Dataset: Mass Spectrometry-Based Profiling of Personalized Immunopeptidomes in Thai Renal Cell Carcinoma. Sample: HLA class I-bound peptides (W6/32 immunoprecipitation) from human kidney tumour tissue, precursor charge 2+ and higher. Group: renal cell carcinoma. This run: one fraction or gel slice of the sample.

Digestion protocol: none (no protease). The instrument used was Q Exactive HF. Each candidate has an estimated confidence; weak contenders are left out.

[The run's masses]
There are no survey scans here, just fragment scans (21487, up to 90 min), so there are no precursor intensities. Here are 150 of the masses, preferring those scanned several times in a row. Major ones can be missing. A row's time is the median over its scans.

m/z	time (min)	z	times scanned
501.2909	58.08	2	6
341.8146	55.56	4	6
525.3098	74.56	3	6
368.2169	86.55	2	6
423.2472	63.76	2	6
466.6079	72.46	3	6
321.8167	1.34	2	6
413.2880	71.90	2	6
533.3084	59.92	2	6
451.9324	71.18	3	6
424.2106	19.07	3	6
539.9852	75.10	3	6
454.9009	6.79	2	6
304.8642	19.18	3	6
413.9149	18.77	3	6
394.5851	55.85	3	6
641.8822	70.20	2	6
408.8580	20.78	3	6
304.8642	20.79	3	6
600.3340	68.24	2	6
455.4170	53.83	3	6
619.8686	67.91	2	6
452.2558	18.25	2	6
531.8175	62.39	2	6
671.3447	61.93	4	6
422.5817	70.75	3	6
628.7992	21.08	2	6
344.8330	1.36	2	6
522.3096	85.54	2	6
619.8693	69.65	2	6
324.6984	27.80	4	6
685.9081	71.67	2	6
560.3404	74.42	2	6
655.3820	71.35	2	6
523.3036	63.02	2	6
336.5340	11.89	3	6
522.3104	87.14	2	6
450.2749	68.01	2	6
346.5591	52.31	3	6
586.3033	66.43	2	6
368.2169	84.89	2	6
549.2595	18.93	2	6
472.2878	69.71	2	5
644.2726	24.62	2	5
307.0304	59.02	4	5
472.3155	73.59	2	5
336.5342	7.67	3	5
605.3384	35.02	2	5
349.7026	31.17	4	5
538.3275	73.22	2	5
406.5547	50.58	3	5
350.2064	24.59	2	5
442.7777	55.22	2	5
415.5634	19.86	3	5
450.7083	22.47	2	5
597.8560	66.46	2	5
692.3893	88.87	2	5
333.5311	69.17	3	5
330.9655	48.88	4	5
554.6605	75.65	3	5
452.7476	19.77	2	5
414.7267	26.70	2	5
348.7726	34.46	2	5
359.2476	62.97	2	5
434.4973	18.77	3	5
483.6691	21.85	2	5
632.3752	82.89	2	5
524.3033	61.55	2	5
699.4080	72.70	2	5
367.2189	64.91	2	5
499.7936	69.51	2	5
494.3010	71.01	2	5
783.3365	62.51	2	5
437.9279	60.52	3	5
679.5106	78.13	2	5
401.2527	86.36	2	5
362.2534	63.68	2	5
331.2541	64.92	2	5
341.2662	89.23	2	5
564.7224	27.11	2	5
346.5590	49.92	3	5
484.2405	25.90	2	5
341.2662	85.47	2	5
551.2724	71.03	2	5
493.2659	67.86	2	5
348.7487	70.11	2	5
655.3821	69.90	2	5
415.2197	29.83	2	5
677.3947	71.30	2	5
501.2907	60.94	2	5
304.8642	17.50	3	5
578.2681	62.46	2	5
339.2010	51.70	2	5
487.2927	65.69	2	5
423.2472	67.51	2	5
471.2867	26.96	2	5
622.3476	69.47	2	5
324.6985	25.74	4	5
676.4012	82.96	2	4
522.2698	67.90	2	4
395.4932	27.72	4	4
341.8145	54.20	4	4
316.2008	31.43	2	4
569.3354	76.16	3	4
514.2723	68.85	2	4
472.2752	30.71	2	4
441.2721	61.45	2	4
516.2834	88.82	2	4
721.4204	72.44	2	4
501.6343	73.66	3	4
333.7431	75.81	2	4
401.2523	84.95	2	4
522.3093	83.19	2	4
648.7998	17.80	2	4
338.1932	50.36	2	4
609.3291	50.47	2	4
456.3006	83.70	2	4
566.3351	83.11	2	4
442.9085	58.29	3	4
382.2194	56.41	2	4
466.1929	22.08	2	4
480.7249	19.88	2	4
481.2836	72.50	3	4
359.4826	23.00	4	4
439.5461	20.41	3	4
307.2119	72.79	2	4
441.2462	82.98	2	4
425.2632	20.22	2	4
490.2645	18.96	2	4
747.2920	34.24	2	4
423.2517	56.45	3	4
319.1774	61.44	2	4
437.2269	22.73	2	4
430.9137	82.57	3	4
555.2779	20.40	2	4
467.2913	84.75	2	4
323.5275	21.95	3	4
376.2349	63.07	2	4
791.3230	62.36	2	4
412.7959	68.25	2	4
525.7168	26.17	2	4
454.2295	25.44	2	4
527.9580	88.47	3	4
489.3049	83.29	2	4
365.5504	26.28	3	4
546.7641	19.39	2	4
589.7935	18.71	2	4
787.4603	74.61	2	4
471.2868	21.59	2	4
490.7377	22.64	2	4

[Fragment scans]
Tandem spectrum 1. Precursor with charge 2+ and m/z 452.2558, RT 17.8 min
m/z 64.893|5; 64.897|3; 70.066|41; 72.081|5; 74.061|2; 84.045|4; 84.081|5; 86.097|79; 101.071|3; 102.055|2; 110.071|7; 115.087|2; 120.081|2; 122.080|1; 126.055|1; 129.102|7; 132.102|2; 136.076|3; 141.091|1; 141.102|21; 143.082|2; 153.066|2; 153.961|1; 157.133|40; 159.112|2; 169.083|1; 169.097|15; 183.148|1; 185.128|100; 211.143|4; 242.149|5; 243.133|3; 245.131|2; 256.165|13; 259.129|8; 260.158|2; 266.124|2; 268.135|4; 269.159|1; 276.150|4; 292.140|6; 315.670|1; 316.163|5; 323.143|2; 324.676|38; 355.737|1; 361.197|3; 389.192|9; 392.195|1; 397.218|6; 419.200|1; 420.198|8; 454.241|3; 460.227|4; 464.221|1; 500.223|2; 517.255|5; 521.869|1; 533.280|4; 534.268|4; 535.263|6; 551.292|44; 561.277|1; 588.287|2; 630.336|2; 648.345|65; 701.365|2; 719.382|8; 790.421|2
Peptide: LAAPPGHQL [99%]
From: Alpha-2-HS-glycoprotein (AHSG, P02765)
Labelled peaks: 132.10: y1, 260.16: y2, 397.22: y3, 454.24: y4, 551.29: y5, 276.15: y5 2+, 648.35: y6, 324.68: y6 2+, 719.38: y7, 790.42: y8, 185.13: b2, 256.17: b3, 242.15: y2-H2O, 243.13: y2-NH3, 534.27: y5-NH3, 316.16: y6-NH3 2+, 157.13: a2, 115.09: int AA-CO, 141.10: int AP-CO, 143.08: int AA, 169.10: int AP, 266.12: int HQ, 292.14: int PGH, 323.14: int GHQ, 389.19: int PPGH, 420.20: int PGHQ, 517.26: int PPGHQ, 70.07: imm P, 84.05: imm Q-NH3, 86.10: imm L/I, 101.07: imm Q, 110.07: imm H

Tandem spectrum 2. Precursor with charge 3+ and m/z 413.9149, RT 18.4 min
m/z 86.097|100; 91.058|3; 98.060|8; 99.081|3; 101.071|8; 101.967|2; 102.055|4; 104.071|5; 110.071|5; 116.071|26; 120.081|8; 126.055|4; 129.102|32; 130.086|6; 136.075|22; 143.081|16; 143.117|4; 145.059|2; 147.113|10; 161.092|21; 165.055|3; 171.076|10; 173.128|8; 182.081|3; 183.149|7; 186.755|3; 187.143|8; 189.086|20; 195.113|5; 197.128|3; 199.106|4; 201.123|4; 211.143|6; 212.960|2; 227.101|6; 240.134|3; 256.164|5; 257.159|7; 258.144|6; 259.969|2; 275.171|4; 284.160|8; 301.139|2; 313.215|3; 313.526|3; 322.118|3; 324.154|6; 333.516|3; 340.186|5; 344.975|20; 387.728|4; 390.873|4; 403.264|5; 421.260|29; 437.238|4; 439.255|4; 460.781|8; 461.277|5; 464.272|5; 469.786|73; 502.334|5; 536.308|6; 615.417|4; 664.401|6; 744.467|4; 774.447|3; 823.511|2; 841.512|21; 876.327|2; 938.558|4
Peptide: STIPPELVKQK [99%]
From: Serine/threonine-protein kinase RIO2 (RIOK2, Q9BVS4)
Labelled peaks: 147.11: y1, 275.17: y2, 403.26: y3, 502.33: y4, 615.42: y5, 841.51: y7, 421.26: y7 2+, 938.56: y8, 469.79: y8 2+, 313.53: y8 3+, 189.09: b2, 129.10: y1-H2O, 130.09: y1-NH3, 257.16: y2-H2O, 258.14: y2-NH3, 460.78: y8-H2O 2+, 461.28: y8-NH3 2+, 171.08: b2-H2O, 284.16: b3-H2O, 161.09: a2, 183.15: int IP-CO, 195.11: int PP, 199.11: int PE-CO, 211.14: int IP, 227.10: int PE, 324.15: int PPE, 340.19: int PEL, 437.24: int IPPE, 439.26: int PELV, 536.31: int PPELV, 664.40: int PPELVK, 86.10: imm L/I, 101.07: imm Q, 102.06: imm E

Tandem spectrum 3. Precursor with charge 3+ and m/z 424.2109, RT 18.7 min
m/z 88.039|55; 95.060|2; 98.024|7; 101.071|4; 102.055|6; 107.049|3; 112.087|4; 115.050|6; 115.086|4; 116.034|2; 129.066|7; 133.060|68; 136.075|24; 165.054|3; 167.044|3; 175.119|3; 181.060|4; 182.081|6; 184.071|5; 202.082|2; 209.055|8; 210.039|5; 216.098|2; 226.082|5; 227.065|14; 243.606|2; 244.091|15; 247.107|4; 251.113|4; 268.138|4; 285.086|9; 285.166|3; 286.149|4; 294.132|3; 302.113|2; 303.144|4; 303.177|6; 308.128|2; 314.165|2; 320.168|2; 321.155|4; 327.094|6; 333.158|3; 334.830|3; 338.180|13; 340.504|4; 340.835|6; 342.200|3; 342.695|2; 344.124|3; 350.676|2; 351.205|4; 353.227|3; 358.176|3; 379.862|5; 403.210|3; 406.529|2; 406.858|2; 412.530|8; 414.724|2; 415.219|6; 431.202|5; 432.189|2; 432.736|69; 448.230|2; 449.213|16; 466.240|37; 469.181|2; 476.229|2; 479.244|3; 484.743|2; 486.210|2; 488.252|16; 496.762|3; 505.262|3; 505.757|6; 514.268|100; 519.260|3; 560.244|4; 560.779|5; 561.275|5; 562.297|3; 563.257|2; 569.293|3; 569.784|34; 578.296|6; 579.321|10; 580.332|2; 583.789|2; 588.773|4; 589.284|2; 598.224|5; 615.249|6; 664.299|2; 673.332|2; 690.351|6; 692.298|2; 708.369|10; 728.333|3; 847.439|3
Peptide: DQYRELQRY [99%]
From: N-acetylneuraminate-9-phosphate synthase (NANS, Q9NR45)
Labelled peaks: 182.08: y1, 338.18: y2, 466.24: y3, 579.32: y4, 708.37: y5, 432.74: y6 2+, 514.27: y7 2+, 578.30: y8 2+, 244.09: b2, 563.26: b4, 692.30: b5, 320.17: y2-H2O, 321.16: y2-NH3, 448.23: y3-H2O, 449.21: y3-NH3, 562.30: y4-NH3, 690.35: y5-H2O, 847.44: y6-NH3, 505.26: y7-H2O 2+, 505.76: y7-NH3 2+, 569.29: y8-H2O 2+, 569.78: y8-NH3 2+, 226.08: b2-H2O, 227.07: b2-NH3, 88.04: a1, 216.10: a2, 664.30: a5, 268.14: int RE-H2O, 285.17: int QR, 286.15: int RE, 101.07: imm Q, 102.06: imm E, 112.09: imm R-NH3, 136.08: imm Y, 580.33: y4 isotope

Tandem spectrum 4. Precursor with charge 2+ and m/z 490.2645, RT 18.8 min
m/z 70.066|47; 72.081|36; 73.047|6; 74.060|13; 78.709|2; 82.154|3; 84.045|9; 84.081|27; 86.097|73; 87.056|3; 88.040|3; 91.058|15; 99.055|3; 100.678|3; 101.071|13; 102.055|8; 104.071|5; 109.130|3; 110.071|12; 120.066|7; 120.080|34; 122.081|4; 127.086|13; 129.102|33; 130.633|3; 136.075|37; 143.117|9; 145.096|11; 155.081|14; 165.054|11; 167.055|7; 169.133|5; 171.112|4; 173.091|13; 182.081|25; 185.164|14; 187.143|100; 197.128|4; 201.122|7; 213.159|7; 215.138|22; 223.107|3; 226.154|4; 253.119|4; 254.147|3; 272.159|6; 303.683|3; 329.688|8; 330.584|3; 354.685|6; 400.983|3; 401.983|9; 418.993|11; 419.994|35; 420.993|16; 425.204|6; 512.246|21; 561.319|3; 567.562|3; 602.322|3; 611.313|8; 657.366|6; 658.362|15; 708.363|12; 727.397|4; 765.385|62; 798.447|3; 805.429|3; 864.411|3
Peptide: TLGPVSRSY [99%]
From: Leukocyte immunoglobulin-like receptor subfamily B member 1 (LILRB1, Q8NHL6) (or a close relative)
Labelled peaks: 182.08: y1, 512.25: y4, 611.31: y5, 708.36: y6, 354.69: y6 2+, 765.39: y7, 215.14: b2, 272.16: b3, 798.45: b8, 197.13: b2-H2O, 254.15: b3-H2O, 74.06: a1, 187.14: a2, 127.09: int GP-CO, 143.12: int LG-CO, 155.08: int GP, 171.11: int LG, 70.07: imm P, 72.08: imm V, 86.10: imm L/I, 136.08: imm Y

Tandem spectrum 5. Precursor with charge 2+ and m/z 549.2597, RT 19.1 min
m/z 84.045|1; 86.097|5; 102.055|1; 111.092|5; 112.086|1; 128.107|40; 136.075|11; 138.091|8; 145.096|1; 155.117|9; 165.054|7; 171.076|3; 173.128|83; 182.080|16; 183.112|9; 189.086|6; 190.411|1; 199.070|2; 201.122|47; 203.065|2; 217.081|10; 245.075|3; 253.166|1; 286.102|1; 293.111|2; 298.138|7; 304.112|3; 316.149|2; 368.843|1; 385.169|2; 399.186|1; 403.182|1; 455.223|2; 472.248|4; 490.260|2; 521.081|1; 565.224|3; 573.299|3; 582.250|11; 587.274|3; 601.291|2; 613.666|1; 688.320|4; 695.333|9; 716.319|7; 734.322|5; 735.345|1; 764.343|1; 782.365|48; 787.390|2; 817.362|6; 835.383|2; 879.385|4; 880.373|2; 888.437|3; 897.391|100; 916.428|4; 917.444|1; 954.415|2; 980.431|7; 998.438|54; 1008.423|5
Peptide: VTDSIRDEY [99%]
From: Dynamin-1-like protein (DNM1L, O00429)
Labelled peaks: 182.08: y1, 582.25: y4, 695.33: y5, 782.37: y6, 897.39: y7, 998.44: y8, 201.12: b2, 316.15: b3, 403.18: b4, 787.39: b7, 916.43: b8, 293.11: y2-H2O, 565.22: y4-NH3, 879.39: y7-H2O, 980.43: y8-H2O, 183.11: b2-H2O, 298.14: b3-H2O, 385.17: b4-H2O, 173.13: a2, 888.44: a8, 189.09: int TD-CO, 199.07: int TD-H2O, 203.07: int DS, 217.08: int TD, 245.08: int DE, 286.10: int TDS-H2O, 304.11: int TDS, 472.25: int DSIR, 84.05: imm E-H2O, 86.10: imm L/I, 102.06: imm E, 112.09: imm R-NH3, 136.08: imm Y, 880.37: y7-H2O isotope, 917.44: b8 isotope

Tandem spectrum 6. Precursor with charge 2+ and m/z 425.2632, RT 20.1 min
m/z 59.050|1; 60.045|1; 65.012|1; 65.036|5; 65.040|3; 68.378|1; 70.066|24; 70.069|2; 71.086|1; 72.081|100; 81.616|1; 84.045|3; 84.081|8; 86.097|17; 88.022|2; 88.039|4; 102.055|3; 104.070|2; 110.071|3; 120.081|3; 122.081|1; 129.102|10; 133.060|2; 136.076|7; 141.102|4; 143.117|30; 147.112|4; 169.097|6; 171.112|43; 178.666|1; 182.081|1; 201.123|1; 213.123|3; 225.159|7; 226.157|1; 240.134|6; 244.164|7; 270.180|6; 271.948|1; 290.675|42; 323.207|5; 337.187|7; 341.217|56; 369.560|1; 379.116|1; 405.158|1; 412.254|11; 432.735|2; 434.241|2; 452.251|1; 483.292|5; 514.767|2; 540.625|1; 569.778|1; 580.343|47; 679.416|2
Peptide: GLVPAAPPK [99%]
From: Microtubule-associated protein 4 (MAP4, P27816)
Labelled peaks: 147.11: y1, 244.16: y2, 341.22: y3, 412.25: y4, 483.29: y5, 580.34: y6, 290.68: y6 2+, 679.42: y7, 171.11: b2, 270.18: b3, 129.10: y1-H2O, 226.16: y2-H2O, 323.21: y3-H2O, 143.12: a2, 141.10: int PA-CO, 169.10: int PA, 240.13: int PAA, 337.19: int PAAP, 434.24: int PAAPP, 70.07: imm P, 72.08: imm V, 84.08: imm K-NH3, 86.10: imm L/I

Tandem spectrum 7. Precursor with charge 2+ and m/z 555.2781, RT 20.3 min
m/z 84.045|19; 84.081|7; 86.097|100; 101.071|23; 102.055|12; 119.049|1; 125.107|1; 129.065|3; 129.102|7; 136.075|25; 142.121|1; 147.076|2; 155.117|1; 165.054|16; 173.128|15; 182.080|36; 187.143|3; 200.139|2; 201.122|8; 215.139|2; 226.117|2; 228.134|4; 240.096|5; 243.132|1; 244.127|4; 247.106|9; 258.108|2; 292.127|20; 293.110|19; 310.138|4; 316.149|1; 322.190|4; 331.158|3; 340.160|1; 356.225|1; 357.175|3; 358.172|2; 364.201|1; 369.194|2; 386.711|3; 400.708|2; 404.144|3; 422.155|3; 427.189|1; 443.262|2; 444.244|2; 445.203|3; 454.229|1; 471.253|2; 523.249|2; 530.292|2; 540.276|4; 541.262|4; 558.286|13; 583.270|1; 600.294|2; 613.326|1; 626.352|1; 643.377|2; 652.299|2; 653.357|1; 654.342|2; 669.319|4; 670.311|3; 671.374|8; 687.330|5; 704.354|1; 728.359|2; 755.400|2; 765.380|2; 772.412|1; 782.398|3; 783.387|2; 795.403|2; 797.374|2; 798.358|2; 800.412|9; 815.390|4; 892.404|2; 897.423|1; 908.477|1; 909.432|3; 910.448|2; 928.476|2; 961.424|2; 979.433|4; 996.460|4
Peptide: LSDKNIEQY [99%]
From: UAP56-interacting factor (FYTTD1, Q96QD9)
Labelled peaks: 182.08: y1, 310.14: y2, 909.43: y7, 996.46: y8, 201.12: b2, 316.15: b3, 444.24: b4, 558.29: b5, 671.37: b6, 800.41: b7, 400.71: b7 2+, 928.48: b8, 292.13: y2-H2O, 293.11: y2-NH3, 422.16: y3-NH3, 892.40: y7-NH3, 979.43: y8-NH3, 540.28: b5-H2O, 541.26: b5-NH3, 653.36: b6-H2O, 654.34: b6-NH3, 782.40: b7-H2O, 783.39: b7-NH3, 173.13: a2, 530.29: a5, 643.38: a6, 772.41: a7, 200.14: int NI-CO, 215.14: int IE-CO, 228.13: int NI, 240.10: int EQ-H2O, 243.13: int IE, 244.13: int DK, 258.11: int EQ, 331.16: int SDK, 356.23: int KNI, 357.18: int NIE, 358.17: int DKN, 445.20: int SDKN, 471.25: int DKNI, 84.05: imm E-H2O, 84.08: imm K-NH3, 86.10: imm L/I, 101.07: imm Q, 102.06: imm E, 136.08: imm Y, 910.45: y7 isotope

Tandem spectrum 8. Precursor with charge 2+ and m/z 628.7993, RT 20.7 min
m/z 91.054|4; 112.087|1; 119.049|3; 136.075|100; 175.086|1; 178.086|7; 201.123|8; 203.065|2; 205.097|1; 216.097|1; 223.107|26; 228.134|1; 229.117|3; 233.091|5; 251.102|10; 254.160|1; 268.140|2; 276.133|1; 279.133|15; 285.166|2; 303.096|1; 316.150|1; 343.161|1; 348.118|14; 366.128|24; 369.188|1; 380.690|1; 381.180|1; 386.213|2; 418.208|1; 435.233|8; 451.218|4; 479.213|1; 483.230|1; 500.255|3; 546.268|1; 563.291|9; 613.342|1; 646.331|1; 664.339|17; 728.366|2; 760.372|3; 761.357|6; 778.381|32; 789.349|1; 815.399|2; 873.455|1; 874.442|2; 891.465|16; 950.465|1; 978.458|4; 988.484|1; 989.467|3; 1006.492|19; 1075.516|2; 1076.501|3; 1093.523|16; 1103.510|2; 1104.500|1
Peptide: YSDLNTQRPY [99%]
From: TYRO protein tyrosine kinase-binding protein (TYROBP, O43914)
Labelled peaks: 279.13: y2, 435.23: y3, 563.29: y4, 664.34: y5, 778.38: y6, 891.47: y7, 1006.49: y8, 1093.52: y9, 251.10: b2, 366.13: b3, 479.21: b4, 978.46: b8, 1075.52: b9, 418.21: y3-NH3, 546.27: y4-NH3, 646.33: y5-H2O, 760.37: y6-H2O, 761.36: y6-NH3, 380.69: y6-H2O 2+, 381.18: y6-NH3 2+, 873.46: y7-H2O, 874.44: y7-NH3, 988.48: y8-H2O, 989.47: y8-NH3, 1076.50: y9-NH3, 233.09: b2-H2O, 348.12: b3-H2O, 223.11: a2, 451.22: a4, 950.47: a8, 201.12: int DL-CO, 203.07: int SD, 216.10: int NT, 228.13: int LN, 229.12: int DL, 254.16: int RP, 285.17: int QR, 316.15: int SDL, 343.16: int DLN, 386.21: int TQR, 500.26: int NTQR, 112.09: imm R-NH3, 136.08: imm Y

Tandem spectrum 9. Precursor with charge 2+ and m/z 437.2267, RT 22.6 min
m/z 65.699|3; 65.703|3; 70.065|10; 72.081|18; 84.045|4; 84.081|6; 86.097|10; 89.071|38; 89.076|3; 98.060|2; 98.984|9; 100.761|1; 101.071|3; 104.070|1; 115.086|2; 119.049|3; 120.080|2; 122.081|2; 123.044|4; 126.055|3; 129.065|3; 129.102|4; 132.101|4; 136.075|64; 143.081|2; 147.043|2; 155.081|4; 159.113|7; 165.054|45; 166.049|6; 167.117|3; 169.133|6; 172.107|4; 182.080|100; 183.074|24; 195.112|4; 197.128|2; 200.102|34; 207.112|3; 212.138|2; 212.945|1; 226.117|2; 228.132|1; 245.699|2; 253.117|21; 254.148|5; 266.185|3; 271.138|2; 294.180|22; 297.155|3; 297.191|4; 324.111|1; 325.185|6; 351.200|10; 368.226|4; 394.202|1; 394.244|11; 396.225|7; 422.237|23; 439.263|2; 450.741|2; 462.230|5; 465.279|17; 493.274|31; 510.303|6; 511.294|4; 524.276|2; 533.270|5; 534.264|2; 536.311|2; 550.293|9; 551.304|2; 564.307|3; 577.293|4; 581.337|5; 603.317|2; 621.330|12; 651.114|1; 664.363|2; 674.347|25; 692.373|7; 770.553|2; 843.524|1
Peptide: AQPPVGAAY [99%]
From: CDK5 regulatory subunit-associated protein 2 (CDK5RAP2, Q96SN8)
Labelled peaks: 182.08: y1, 253.12: y2, 577.29: y6, 674.35: y7, 200.10: b2, 297.16: b3, 394.20: b4, 493.27: b5, 550.29: b6, 621.33: b7, 692.37: b8, 183.07: b2-NH3, 533.27: b6-NH3, 603.32: b7-H2O, 172.11: a2, 465.28: a5, 115.09: int AA-CO, 129.07: int GA, 143.08: int AA, 167.12: int PP-CO, 169.13: int PV-CO, 195.11: int PP, 197.13: int PV, 226.12: int QP, 228.13: int VGA, 254.15: int PVG, 294.18: int PPV, 325.19: int PVGA, 351.20: int PPVG, 396.23: int PVGAA, 422.24: int QPPV, 70.07: imm P, 72.08: imm V, 84.05: imm Q-NH3, 101.07: imm Q, 136.08: imm Y, 534.26: b6-NH3 isotope, 551.30: b6 isotope

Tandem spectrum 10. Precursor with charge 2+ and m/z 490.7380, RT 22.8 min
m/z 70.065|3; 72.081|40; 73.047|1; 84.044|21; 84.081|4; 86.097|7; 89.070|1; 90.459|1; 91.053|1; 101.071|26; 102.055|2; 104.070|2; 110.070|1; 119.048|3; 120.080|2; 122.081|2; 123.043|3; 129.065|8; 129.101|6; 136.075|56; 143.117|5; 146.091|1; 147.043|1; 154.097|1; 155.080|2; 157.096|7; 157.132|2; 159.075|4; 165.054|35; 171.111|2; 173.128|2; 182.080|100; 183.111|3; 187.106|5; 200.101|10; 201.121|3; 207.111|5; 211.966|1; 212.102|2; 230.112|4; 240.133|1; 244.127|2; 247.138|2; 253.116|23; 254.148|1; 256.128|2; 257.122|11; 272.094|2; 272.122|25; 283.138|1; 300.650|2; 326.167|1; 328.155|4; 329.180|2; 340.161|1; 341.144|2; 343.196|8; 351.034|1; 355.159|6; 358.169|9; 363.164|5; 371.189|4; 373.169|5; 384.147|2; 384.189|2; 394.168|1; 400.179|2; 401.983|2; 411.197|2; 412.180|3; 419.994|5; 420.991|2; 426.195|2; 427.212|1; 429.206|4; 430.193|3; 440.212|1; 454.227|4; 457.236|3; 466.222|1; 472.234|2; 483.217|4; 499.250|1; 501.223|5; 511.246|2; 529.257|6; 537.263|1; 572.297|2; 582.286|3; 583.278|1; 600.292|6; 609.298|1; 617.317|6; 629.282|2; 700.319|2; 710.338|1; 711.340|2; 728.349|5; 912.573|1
Peptide: VGDVTGAQAY [99%]
From: Interferon-induced transmembrane protein 1 (IFITM1, P13164) (or a close relative)
Labelled peaks: 182.08: y1, 253.12: y2, 157.10: b2, 272.12: b3, 371.19: b4, 472.23: b5, 529.26: b6, 600.29: b7, 728.35: b8, 363.16: y3-H2O, 454.23: b5-H2O, 511.25: b6-H2O, 582.29: b7-H2O, 710.34: b8-H2O, 129.10: a2, 244.13: a3, 343.20: a4, 572.30: a7, 129.07: int GA, 159.08: int TG, 173.13: int VT-CO, 183.11: int VT-H2O, 200.10: int AQ, 201.12: int VT, 212.10: int TGA-H2O, 230.11: int TGA, 257.12: int GAQ, 328.16: int GAQA, 329.18: int VTGA, 358.17: int TGAQ, 373.17: int GDVT, 72.08: imm V, 84.04: imm Q-NH3, 101.07: imm Q, 136.08: imm Y

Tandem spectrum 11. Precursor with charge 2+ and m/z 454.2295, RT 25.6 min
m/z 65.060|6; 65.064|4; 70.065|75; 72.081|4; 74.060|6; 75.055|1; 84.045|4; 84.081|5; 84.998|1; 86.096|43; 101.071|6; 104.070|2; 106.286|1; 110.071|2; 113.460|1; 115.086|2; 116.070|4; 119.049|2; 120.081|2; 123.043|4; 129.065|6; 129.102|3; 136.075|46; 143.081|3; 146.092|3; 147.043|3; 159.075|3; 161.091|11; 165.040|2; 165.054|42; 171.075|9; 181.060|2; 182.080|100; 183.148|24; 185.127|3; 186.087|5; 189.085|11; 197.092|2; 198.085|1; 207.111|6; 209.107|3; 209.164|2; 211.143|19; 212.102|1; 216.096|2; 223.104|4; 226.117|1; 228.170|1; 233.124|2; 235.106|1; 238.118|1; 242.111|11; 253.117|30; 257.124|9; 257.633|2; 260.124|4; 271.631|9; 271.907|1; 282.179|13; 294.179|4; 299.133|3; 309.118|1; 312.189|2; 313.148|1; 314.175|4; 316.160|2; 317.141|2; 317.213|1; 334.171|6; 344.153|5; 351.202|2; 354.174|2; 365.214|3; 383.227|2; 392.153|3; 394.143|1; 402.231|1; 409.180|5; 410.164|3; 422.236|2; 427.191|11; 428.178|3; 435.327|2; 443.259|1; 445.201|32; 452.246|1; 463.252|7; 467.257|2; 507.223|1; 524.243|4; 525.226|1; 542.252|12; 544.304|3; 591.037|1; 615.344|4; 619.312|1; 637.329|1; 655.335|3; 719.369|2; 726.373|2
Peptide: TSAGQPLAY [99%]
From: Protein EVI2B (EVI2B, P34910)
Labelled peaks: 182.08: y1, 253.12: y2, 463.25: y4, 719.37: y7, 189.09: b2, 260.12: b3, 317.14: b4, 445.20: b5, 542.25: b6, 655.34: b7, 726.37: b8, 235.11: y2-H2O, 171.08: b2-H2O, 242.11: b3-H2O, 299.13: b4-H2O, 427.19: b5-H2O, 428.18: b5-NH3, 524.24: b6-H2O, 525.23: b6-NH3, 637.33: b7-H2O, 74.06: a1, 161.09: a2, 129.07: int AG, 159.08: int SA, 183.15: int PL-CO, 185.13: int LA, 186.09: int GQ, 198.09: int SAG-H2O, 211.14: int PL, 216.10: int SAG, 226.12: int QP, 257.12: int AGQ, 282.18: int PLA, 344.15: int SAGQ, 354.17: int AGQP, 70.07: imm P, 84.05: imm Q-NH3, 86.10: imm L/I, 101.07: imm Q, 136.08: imm Y

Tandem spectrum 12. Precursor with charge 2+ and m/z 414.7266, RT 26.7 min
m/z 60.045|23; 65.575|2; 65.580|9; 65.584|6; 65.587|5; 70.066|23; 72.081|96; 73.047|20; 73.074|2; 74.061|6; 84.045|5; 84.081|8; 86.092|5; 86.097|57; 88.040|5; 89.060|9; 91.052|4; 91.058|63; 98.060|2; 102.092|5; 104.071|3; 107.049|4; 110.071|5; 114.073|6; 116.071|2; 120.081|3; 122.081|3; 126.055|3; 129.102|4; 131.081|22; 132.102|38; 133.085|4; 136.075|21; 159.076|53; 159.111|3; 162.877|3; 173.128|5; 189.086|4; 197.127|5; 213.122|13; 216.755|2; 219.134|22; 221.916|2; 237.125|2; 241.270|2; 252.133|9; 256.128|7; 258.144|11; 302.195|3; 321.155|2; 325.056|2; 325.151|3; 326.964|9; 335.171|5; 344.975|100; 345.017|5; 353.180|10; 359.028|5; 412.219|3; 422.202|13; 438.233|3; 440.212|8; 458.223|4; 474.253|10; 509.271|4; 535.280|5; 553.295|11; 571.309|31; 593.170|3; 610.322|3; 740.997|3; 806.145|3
Peptide: SAVPPGTSL [99%]
From: MICAL-like protein 2 (MICALL2, Q8IY33)
Labelled peaks: 132.10: y1, 219.13: y2, 474.25: y5, 571.31: y6, 159.08: b2, 258.14: b3, 509.27: b6, 610.32: b7, 553.30: y6-H2O, 60.05: a1, 131.08: a2, 189.09: int TS, 197.13: int VP, 252.13: int PPG, 256.13: int PGT, 353.18: int PPGT, 440.21: int PPGTS, 70.07: imm P, 72.08: imm V, 74.06: imm T, 86.10: imm L/I

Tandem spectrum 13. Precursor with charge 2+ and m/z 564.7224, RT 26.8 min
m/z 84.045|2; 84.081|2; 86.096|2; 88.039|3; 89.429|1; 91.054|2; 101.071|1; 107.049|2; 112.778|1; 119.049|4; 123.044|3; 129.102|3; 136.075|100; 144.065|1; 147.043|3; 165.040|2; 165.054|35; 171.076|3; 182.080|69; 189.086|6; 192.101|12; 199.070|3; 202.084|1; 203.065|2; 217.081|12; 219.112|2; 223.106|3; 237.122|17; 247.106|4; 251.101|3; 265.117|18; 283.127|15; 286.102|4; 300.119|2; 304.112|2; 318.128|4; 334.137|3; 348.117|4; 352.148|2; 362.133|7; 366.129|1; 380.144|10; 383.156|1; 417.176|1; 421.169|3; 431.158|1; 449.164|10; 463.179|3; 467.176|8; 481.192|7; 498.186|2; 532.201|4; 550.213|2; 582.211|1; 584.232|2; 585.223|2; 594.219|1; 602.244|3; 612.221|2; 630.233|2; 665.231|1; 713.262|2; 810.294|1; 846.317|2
Peptide: YTDSYTDTY [99%]
From: Protein SON (SON, P18583)
Labelled peaks: 182.08: y1, 283.13: y2, 265.12: b2, 380.14: b3, 467.18: b4, 630.23: b5, 846.32: b7, 481.19: y4-H2O, 247.11: b2-H2O, 362.13: b3-H2O, 449.16: b4-H2O, 612.22: b5-H2O, 237.12: a2, 352.15: a3, 602.24: a5, 189.09: int TD-CO, 199.07: int TD-H2O, 203.07: int DS, 217.08: int TD, 223.11: int SY-CO, 251.10: int SY, 286.10: int TDS-H2O, 300.12: int TDT-H2O, 304.11: int TDS, 318.13: int TDT, 348.12: int DSY-H2O, 366.13: int DSY, 88.04: imm D, 136.08: imm Y

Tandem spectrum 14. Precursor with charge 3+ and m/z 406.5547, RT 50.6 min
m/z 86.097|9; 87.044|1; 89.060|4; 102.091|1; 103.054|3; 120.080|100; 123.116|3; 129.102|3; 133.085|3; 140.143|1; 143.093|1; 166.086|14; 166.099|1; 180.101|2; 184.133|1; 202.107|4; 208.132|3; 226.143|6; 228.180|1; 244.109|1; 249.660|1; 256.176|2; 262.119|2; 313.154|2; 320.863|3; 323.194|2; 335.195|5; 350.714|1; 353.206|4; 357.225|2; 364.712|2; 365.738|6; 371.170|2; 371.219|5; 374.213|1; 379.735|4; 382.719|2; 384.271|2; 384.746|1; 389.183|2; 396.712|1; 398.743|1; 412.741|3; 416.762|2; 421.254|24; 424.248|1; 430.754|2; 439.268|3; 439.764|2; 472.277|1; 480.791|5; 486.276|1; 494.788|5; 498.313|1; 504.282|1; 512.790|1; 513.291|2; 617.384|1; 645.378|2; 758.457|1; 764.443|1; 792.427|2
Peptide: RVKNFLM[Oxidation]FF [99%]
From: UDP-glucuronosyltransferase 3A1 (UGT3A1, Q6NUS8) (or a close relative)
Labelled peaks: 166.09: y1, 313.15: y2, 256.18: b2, 384.27: b3, 498.31: b4, 249.66: b4 2+, 645.38: b5, 323.19: b5 2+, 758.46: b6, 379.74: b6 2+, 120.08: b2-NH3 2+, 371.22: b6-NH3 2+, 228.18: a2, 617.38: a5, 262.12: int NF, 86.10: imm L/I

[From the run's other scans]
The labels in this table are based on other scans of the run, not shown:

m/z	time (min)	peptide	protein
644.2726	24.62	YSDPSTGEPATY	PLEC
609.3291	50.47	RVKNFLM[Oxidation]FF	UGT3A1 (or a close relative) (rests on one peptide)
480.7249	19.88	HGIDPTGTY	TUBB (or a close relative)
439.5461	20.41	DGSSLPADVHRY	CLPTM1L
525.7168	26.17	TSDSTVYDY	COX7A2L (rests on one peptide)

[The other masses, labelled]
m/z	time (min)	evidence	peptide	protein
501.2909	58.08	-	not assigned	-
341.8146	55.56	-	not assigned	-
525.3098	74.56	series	likely an ethoxylated polymer, one of a series 44.026 Da apart in neutral mass	-
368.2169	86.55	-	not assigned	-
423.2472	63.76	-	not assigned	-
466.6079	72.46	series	likely an ethoxylated polymer, one of a series 44.026 Da apart in neutral mass	-
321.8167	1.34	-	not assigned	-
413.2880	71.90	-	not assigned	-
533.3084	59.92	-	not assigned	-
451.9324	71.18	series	likely an ethoxylated polymer, one of a series 44.026 Da apart in neutral mass	-
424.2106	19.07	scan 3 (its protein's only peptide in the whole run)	DQYRELQRY	NANS (rests on one peptide)
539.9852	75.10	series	likely an ethoxylated polymer, one of a series 44.026 Da apart in neutral mass	-
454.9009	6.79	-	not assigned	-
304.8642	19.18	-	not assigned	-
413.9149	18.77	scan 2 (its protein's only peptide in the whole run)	STIPPELVKQK	RIOK2 (rests on one peptide)
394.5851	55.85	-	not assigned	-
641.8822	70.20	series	likely an ethoxylated polymer, one of a series 44.026 Da apart in neutral mass	-
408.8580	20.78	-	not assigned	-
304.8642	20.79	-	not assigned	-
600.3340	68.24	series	likely an ethoxylated polymer, one of a series 44.026 Da apart in neutral mass	-
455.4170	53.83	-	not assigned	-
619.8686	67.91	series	likely an ethoxylated polymer, one of a series 44.026 Da apart in neutral mass	-
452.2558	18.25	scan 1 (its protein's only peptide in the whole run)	LAAPPGHQL	AHSG (rests on one peptide)
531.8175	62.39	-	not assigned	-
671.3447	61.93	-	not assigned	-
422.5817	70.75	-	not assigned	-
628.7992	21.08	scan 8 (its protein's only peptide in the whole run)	YSDLNTQRPY	TYROBP (rests on one peptide)
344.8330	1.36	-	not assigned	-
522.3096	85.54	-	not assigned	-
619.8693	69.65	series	likely an ethoxylated polymer, one of a series 44.026 Da apart in neutral mass	-
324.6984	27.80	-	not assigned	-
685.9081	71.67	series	likely an ethoxylated polymer, one of a series 44.026 Da apart in neutral mass	-
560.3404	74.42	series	likely an ethoxylated polymer, one of a series 44.026 Da apart in neutral mass	-
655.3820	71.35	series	likely an ethoxylated polymer, one of a series 44.026 Da apart in neutral mass	-
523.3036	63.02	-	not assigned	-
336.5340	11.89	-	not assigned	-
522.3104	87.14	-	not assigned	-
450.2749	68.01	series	likely an ethoxylated polymer, one of a series 44.026 Da apart in neutral mass	-
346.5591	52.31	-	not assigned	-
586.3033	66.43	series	likely an ethoxylated polymer, one of a series 44.026 Da apart in neutral mass	-
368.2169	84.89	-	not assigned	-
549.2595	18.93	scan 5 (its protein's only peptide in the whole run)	VTDSIRDEY	DNM1L (rests on one peptide)
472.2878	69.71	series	likely an ethoxylated polymer, one of a series 44.026 Da apart in neutral mass	-
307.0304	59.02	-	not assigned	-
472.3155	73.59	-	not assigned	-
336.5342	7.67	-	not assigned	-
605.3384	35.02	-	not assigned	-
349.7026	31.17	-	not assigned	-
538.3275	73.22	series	likely an ethoxylated polymer, one of a series 44.026 Da apart in neutral mass	-
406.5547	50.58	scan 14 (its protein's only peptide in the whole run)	RVKNFLM[Oxidation]FF	UGT3A1 (or a close relative) (rests on one peptide)
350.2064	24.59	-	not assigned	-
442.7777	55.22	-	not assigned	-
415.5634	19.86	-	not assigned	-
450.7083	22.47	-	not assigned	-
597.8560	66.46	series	likely an ethoxylated polymer, one of a series 44.026 Da apart in neutral mass	-
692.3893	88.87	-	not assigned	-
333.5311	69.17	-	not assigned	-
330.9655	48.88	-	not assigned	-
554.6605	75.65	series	likely an ethoxylated polymer, one of a series 44.026 Da apart in neutral mass	-
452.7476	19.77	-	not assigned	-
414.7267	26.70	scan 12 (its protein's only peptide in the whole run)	SAVPPGTSL	MICALL2 (rests on one peptide)
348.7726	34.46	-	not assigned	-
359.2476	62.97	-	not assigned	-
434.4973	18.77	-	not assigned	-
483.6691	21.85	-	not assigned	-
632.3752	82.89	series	likely an ethoxylated polymer, one of a series 44.026 Da apart in neutral mass	-
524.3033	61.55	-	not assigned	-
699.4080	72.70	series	likely an ethoxylated polymer, one of a series 44.026 Da apart in neutral mass	-
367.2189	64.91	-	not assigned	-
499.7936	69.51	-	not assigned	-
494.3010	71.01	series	likely an ethoxylated polymer, one of a series 44.026 Da apart in neutral mass	-
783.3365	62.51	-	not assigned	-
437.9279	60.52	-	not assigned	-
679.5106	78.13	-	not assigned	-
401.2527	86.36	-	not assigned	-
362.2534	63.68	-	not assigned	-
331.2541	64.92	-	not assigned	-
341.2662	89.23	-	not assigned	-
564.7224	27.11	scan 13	YTDSYTDTY	SON
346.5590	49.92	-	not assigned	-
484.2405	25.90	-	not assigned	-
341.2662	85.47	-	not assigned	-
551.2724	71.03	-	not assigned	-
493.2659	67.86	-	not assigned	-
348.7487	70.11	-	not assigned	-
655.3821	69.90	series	likely an ethoxylated polymer, one of a series 44.026 Da apart in neutral mass	-
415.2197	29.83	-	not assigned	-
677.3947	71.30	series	likely an ethoxylated polymer, one of a series 44.026 Da apart in neutral mass	-
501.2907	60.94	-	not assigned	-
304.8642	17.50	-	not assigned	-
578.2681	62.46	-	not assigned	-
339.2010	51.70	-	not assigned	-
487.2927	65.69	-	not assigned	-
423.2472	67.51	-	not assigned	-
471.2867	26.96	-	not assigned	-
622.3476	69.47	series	likely an ethoxylated polymer, one of a series 44.026 Da apart in neutral mass	-
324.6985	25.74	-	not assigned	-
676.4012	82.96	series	likely an ethoxylated polymer, one of a series 44.026 Da apart in neutral mass	-
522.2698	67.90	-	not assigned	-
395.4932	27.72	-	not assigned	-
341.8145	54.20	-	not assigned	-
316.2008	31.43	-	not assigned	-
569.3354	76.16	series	likely an ethoxylated polymer, one of a series 44.026 Da apart in neutral mass	-
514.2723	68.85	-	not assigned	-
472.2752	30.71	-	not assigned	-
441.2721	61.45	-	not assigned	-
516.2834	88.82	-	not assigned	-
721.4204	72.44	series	likely an ethoxylated polymer, one of a series 44.026 Da apart in neutral mass	-
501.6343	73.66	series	likely an ethoxylated polymer, one of a series 44.026 Da apart in neutral mass	-
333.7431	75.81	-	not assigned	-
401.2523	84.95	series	likely an ethoxylated polymer, one of a series 44.026 Da apart in neutral mass	-
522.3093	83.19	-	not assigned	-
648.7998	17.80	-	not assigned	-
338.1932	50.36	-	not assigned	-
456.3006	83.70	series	likely an ethoxylated polymer, one of a series 44.026 Da apart in neutral mass	-
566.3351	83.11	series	likely an ethoxylated polymer, one of a series 44.026 Da apart in neutral mass	-
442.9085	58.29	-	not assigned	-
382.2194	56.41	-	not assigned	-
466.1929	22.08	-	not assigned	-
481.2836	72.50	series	likely an ethoxylated polymer, one of a series 44.026 Da apart in neutral mass	-
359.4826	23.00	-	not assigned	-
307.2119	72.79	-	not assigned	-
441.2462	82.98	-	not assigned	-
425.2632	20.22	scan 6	GLVPAAPPK	MAP4
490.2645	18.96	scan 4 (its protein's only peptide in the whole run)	TLGPVSRSY	LILRB1 (or a close relative) (rests on one peptide)
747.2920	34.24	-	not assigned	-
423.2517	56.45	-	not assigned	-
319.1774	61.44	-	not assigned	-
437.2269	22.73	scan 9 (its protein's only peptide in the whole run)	AQPPVGAAY	CDK5RAP2 (rests on one peptide)
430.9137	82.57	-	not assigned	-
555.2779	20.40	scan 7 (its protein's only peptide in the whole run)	LSDKNIEQY	FYTTD1 (rests on one peptide)
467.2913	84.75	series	likely an ethoxylated polymer, one of a series 44.026 Da apart in neutral mass	-
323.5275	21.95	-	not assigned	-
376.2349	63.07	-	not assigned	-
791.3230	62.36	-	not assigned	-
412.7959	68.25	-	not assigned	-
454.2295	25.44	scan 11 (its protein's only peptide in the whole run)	TSAGQPLAY	EVI2B (rests on one peptide)
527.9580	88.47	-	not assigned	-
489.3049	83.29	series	likely an ethoxylated polymer, one of a series 44.026 Da apart in neutral mass	-
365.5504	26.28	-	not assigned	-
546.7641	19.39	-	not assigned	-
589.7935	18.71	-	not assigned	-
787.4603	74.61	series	likely an ethoxylated polymer, one of a series 44.026 Da apart in neutral mass	-
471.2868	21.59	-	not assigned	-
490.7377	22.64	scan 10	VGDVTGAQAY	IFITM1 (or a close relative)

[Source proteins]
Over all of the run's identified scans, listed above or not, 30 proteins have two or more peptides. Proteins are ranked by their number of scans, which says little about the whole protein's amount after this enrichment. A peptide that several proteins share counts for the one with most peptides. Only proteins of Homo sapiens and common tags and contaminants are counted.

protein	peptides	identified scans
Microtubule-associated protein 4 (MAP4, P27816)	3	10
Lipid scramblase CLPTM1L (CLPTM1L, Q96KA5)	2	6
Semaphorin-4B (SEMA4B, Q9NPR2) (or a close relative)	2	6
Protein SON (SON, P18583)	2	5
Transcription elongation factor SPT5 (SUPT5H, O00267)	2	5
Hypoxia-inducible factor 1-alpha (HIF1A, Q16665)	3	4
Polypyrimidine tract-binding protein 3 (PTBP3, O95758)	2	4
Filamin-A (FLNA, P21333)	2	4
26S proteasome non-ATPase regulatory subunit 13 (PSMD13, Q9UNM6)	2	4
COUP transcription factor 2 (NR2F2, P24468)	2	4
Coagulation factor VIII (F8, P00451)	2	4
Nucleoprotein TPR (TPR, P12270)	2	4
DAZ-associated protein 2 (DAZAP2, Q15038)	2	4
Cubilin (CUBN, O60494)	2	4
Tubulin beta chain (TUBB, P07437) (or a close relative)	2	4
Pleckstrin homology-like domain family B member 2 (PHLDB2, Q86SQ0)	2	3
Plectin (PLEC, Q15149)	2	3
Interferon-induced transmembrane protein 1 (IFITM1, P13164)	2	3
Bile acid receptor (NR1H4, Q96RI1)	2	3
Protein C-ets-1 (ETS1, P14921)	2	3
RNA-binding protein 4 (RBM4, Q9BWF3)	2	3
Transmembrane protein 41B (TMEM41B, Q5BJD5)	2	3
Clathrin heavy chain 1 (CLTC, Q00610)	2	3
Guanine nucleotide-binding protein G(s) subunit alpha isoforms short (GNAS, P63092)	2	2
E3 ubiquitin-protein ligase RNF213 (RNF213, Q63HN8)	2	2
Dual E2 ubiquitin-conjugating enzyme/E3 ubiquitin-protein ligase BIRC6 (BIRC6, Q9NR09)	2	2
Zinc finger protein 574 (ZNF574, Q6ZN55)	2	2
Fibrinogen beta chain (FGB, P02675)	2	2
Dedicator of cytokinesis protein 10 (DOCK10, Q96BY6)	2	2
Albumin (ALB, P02769, Bos taurus), a common contaminant	2	2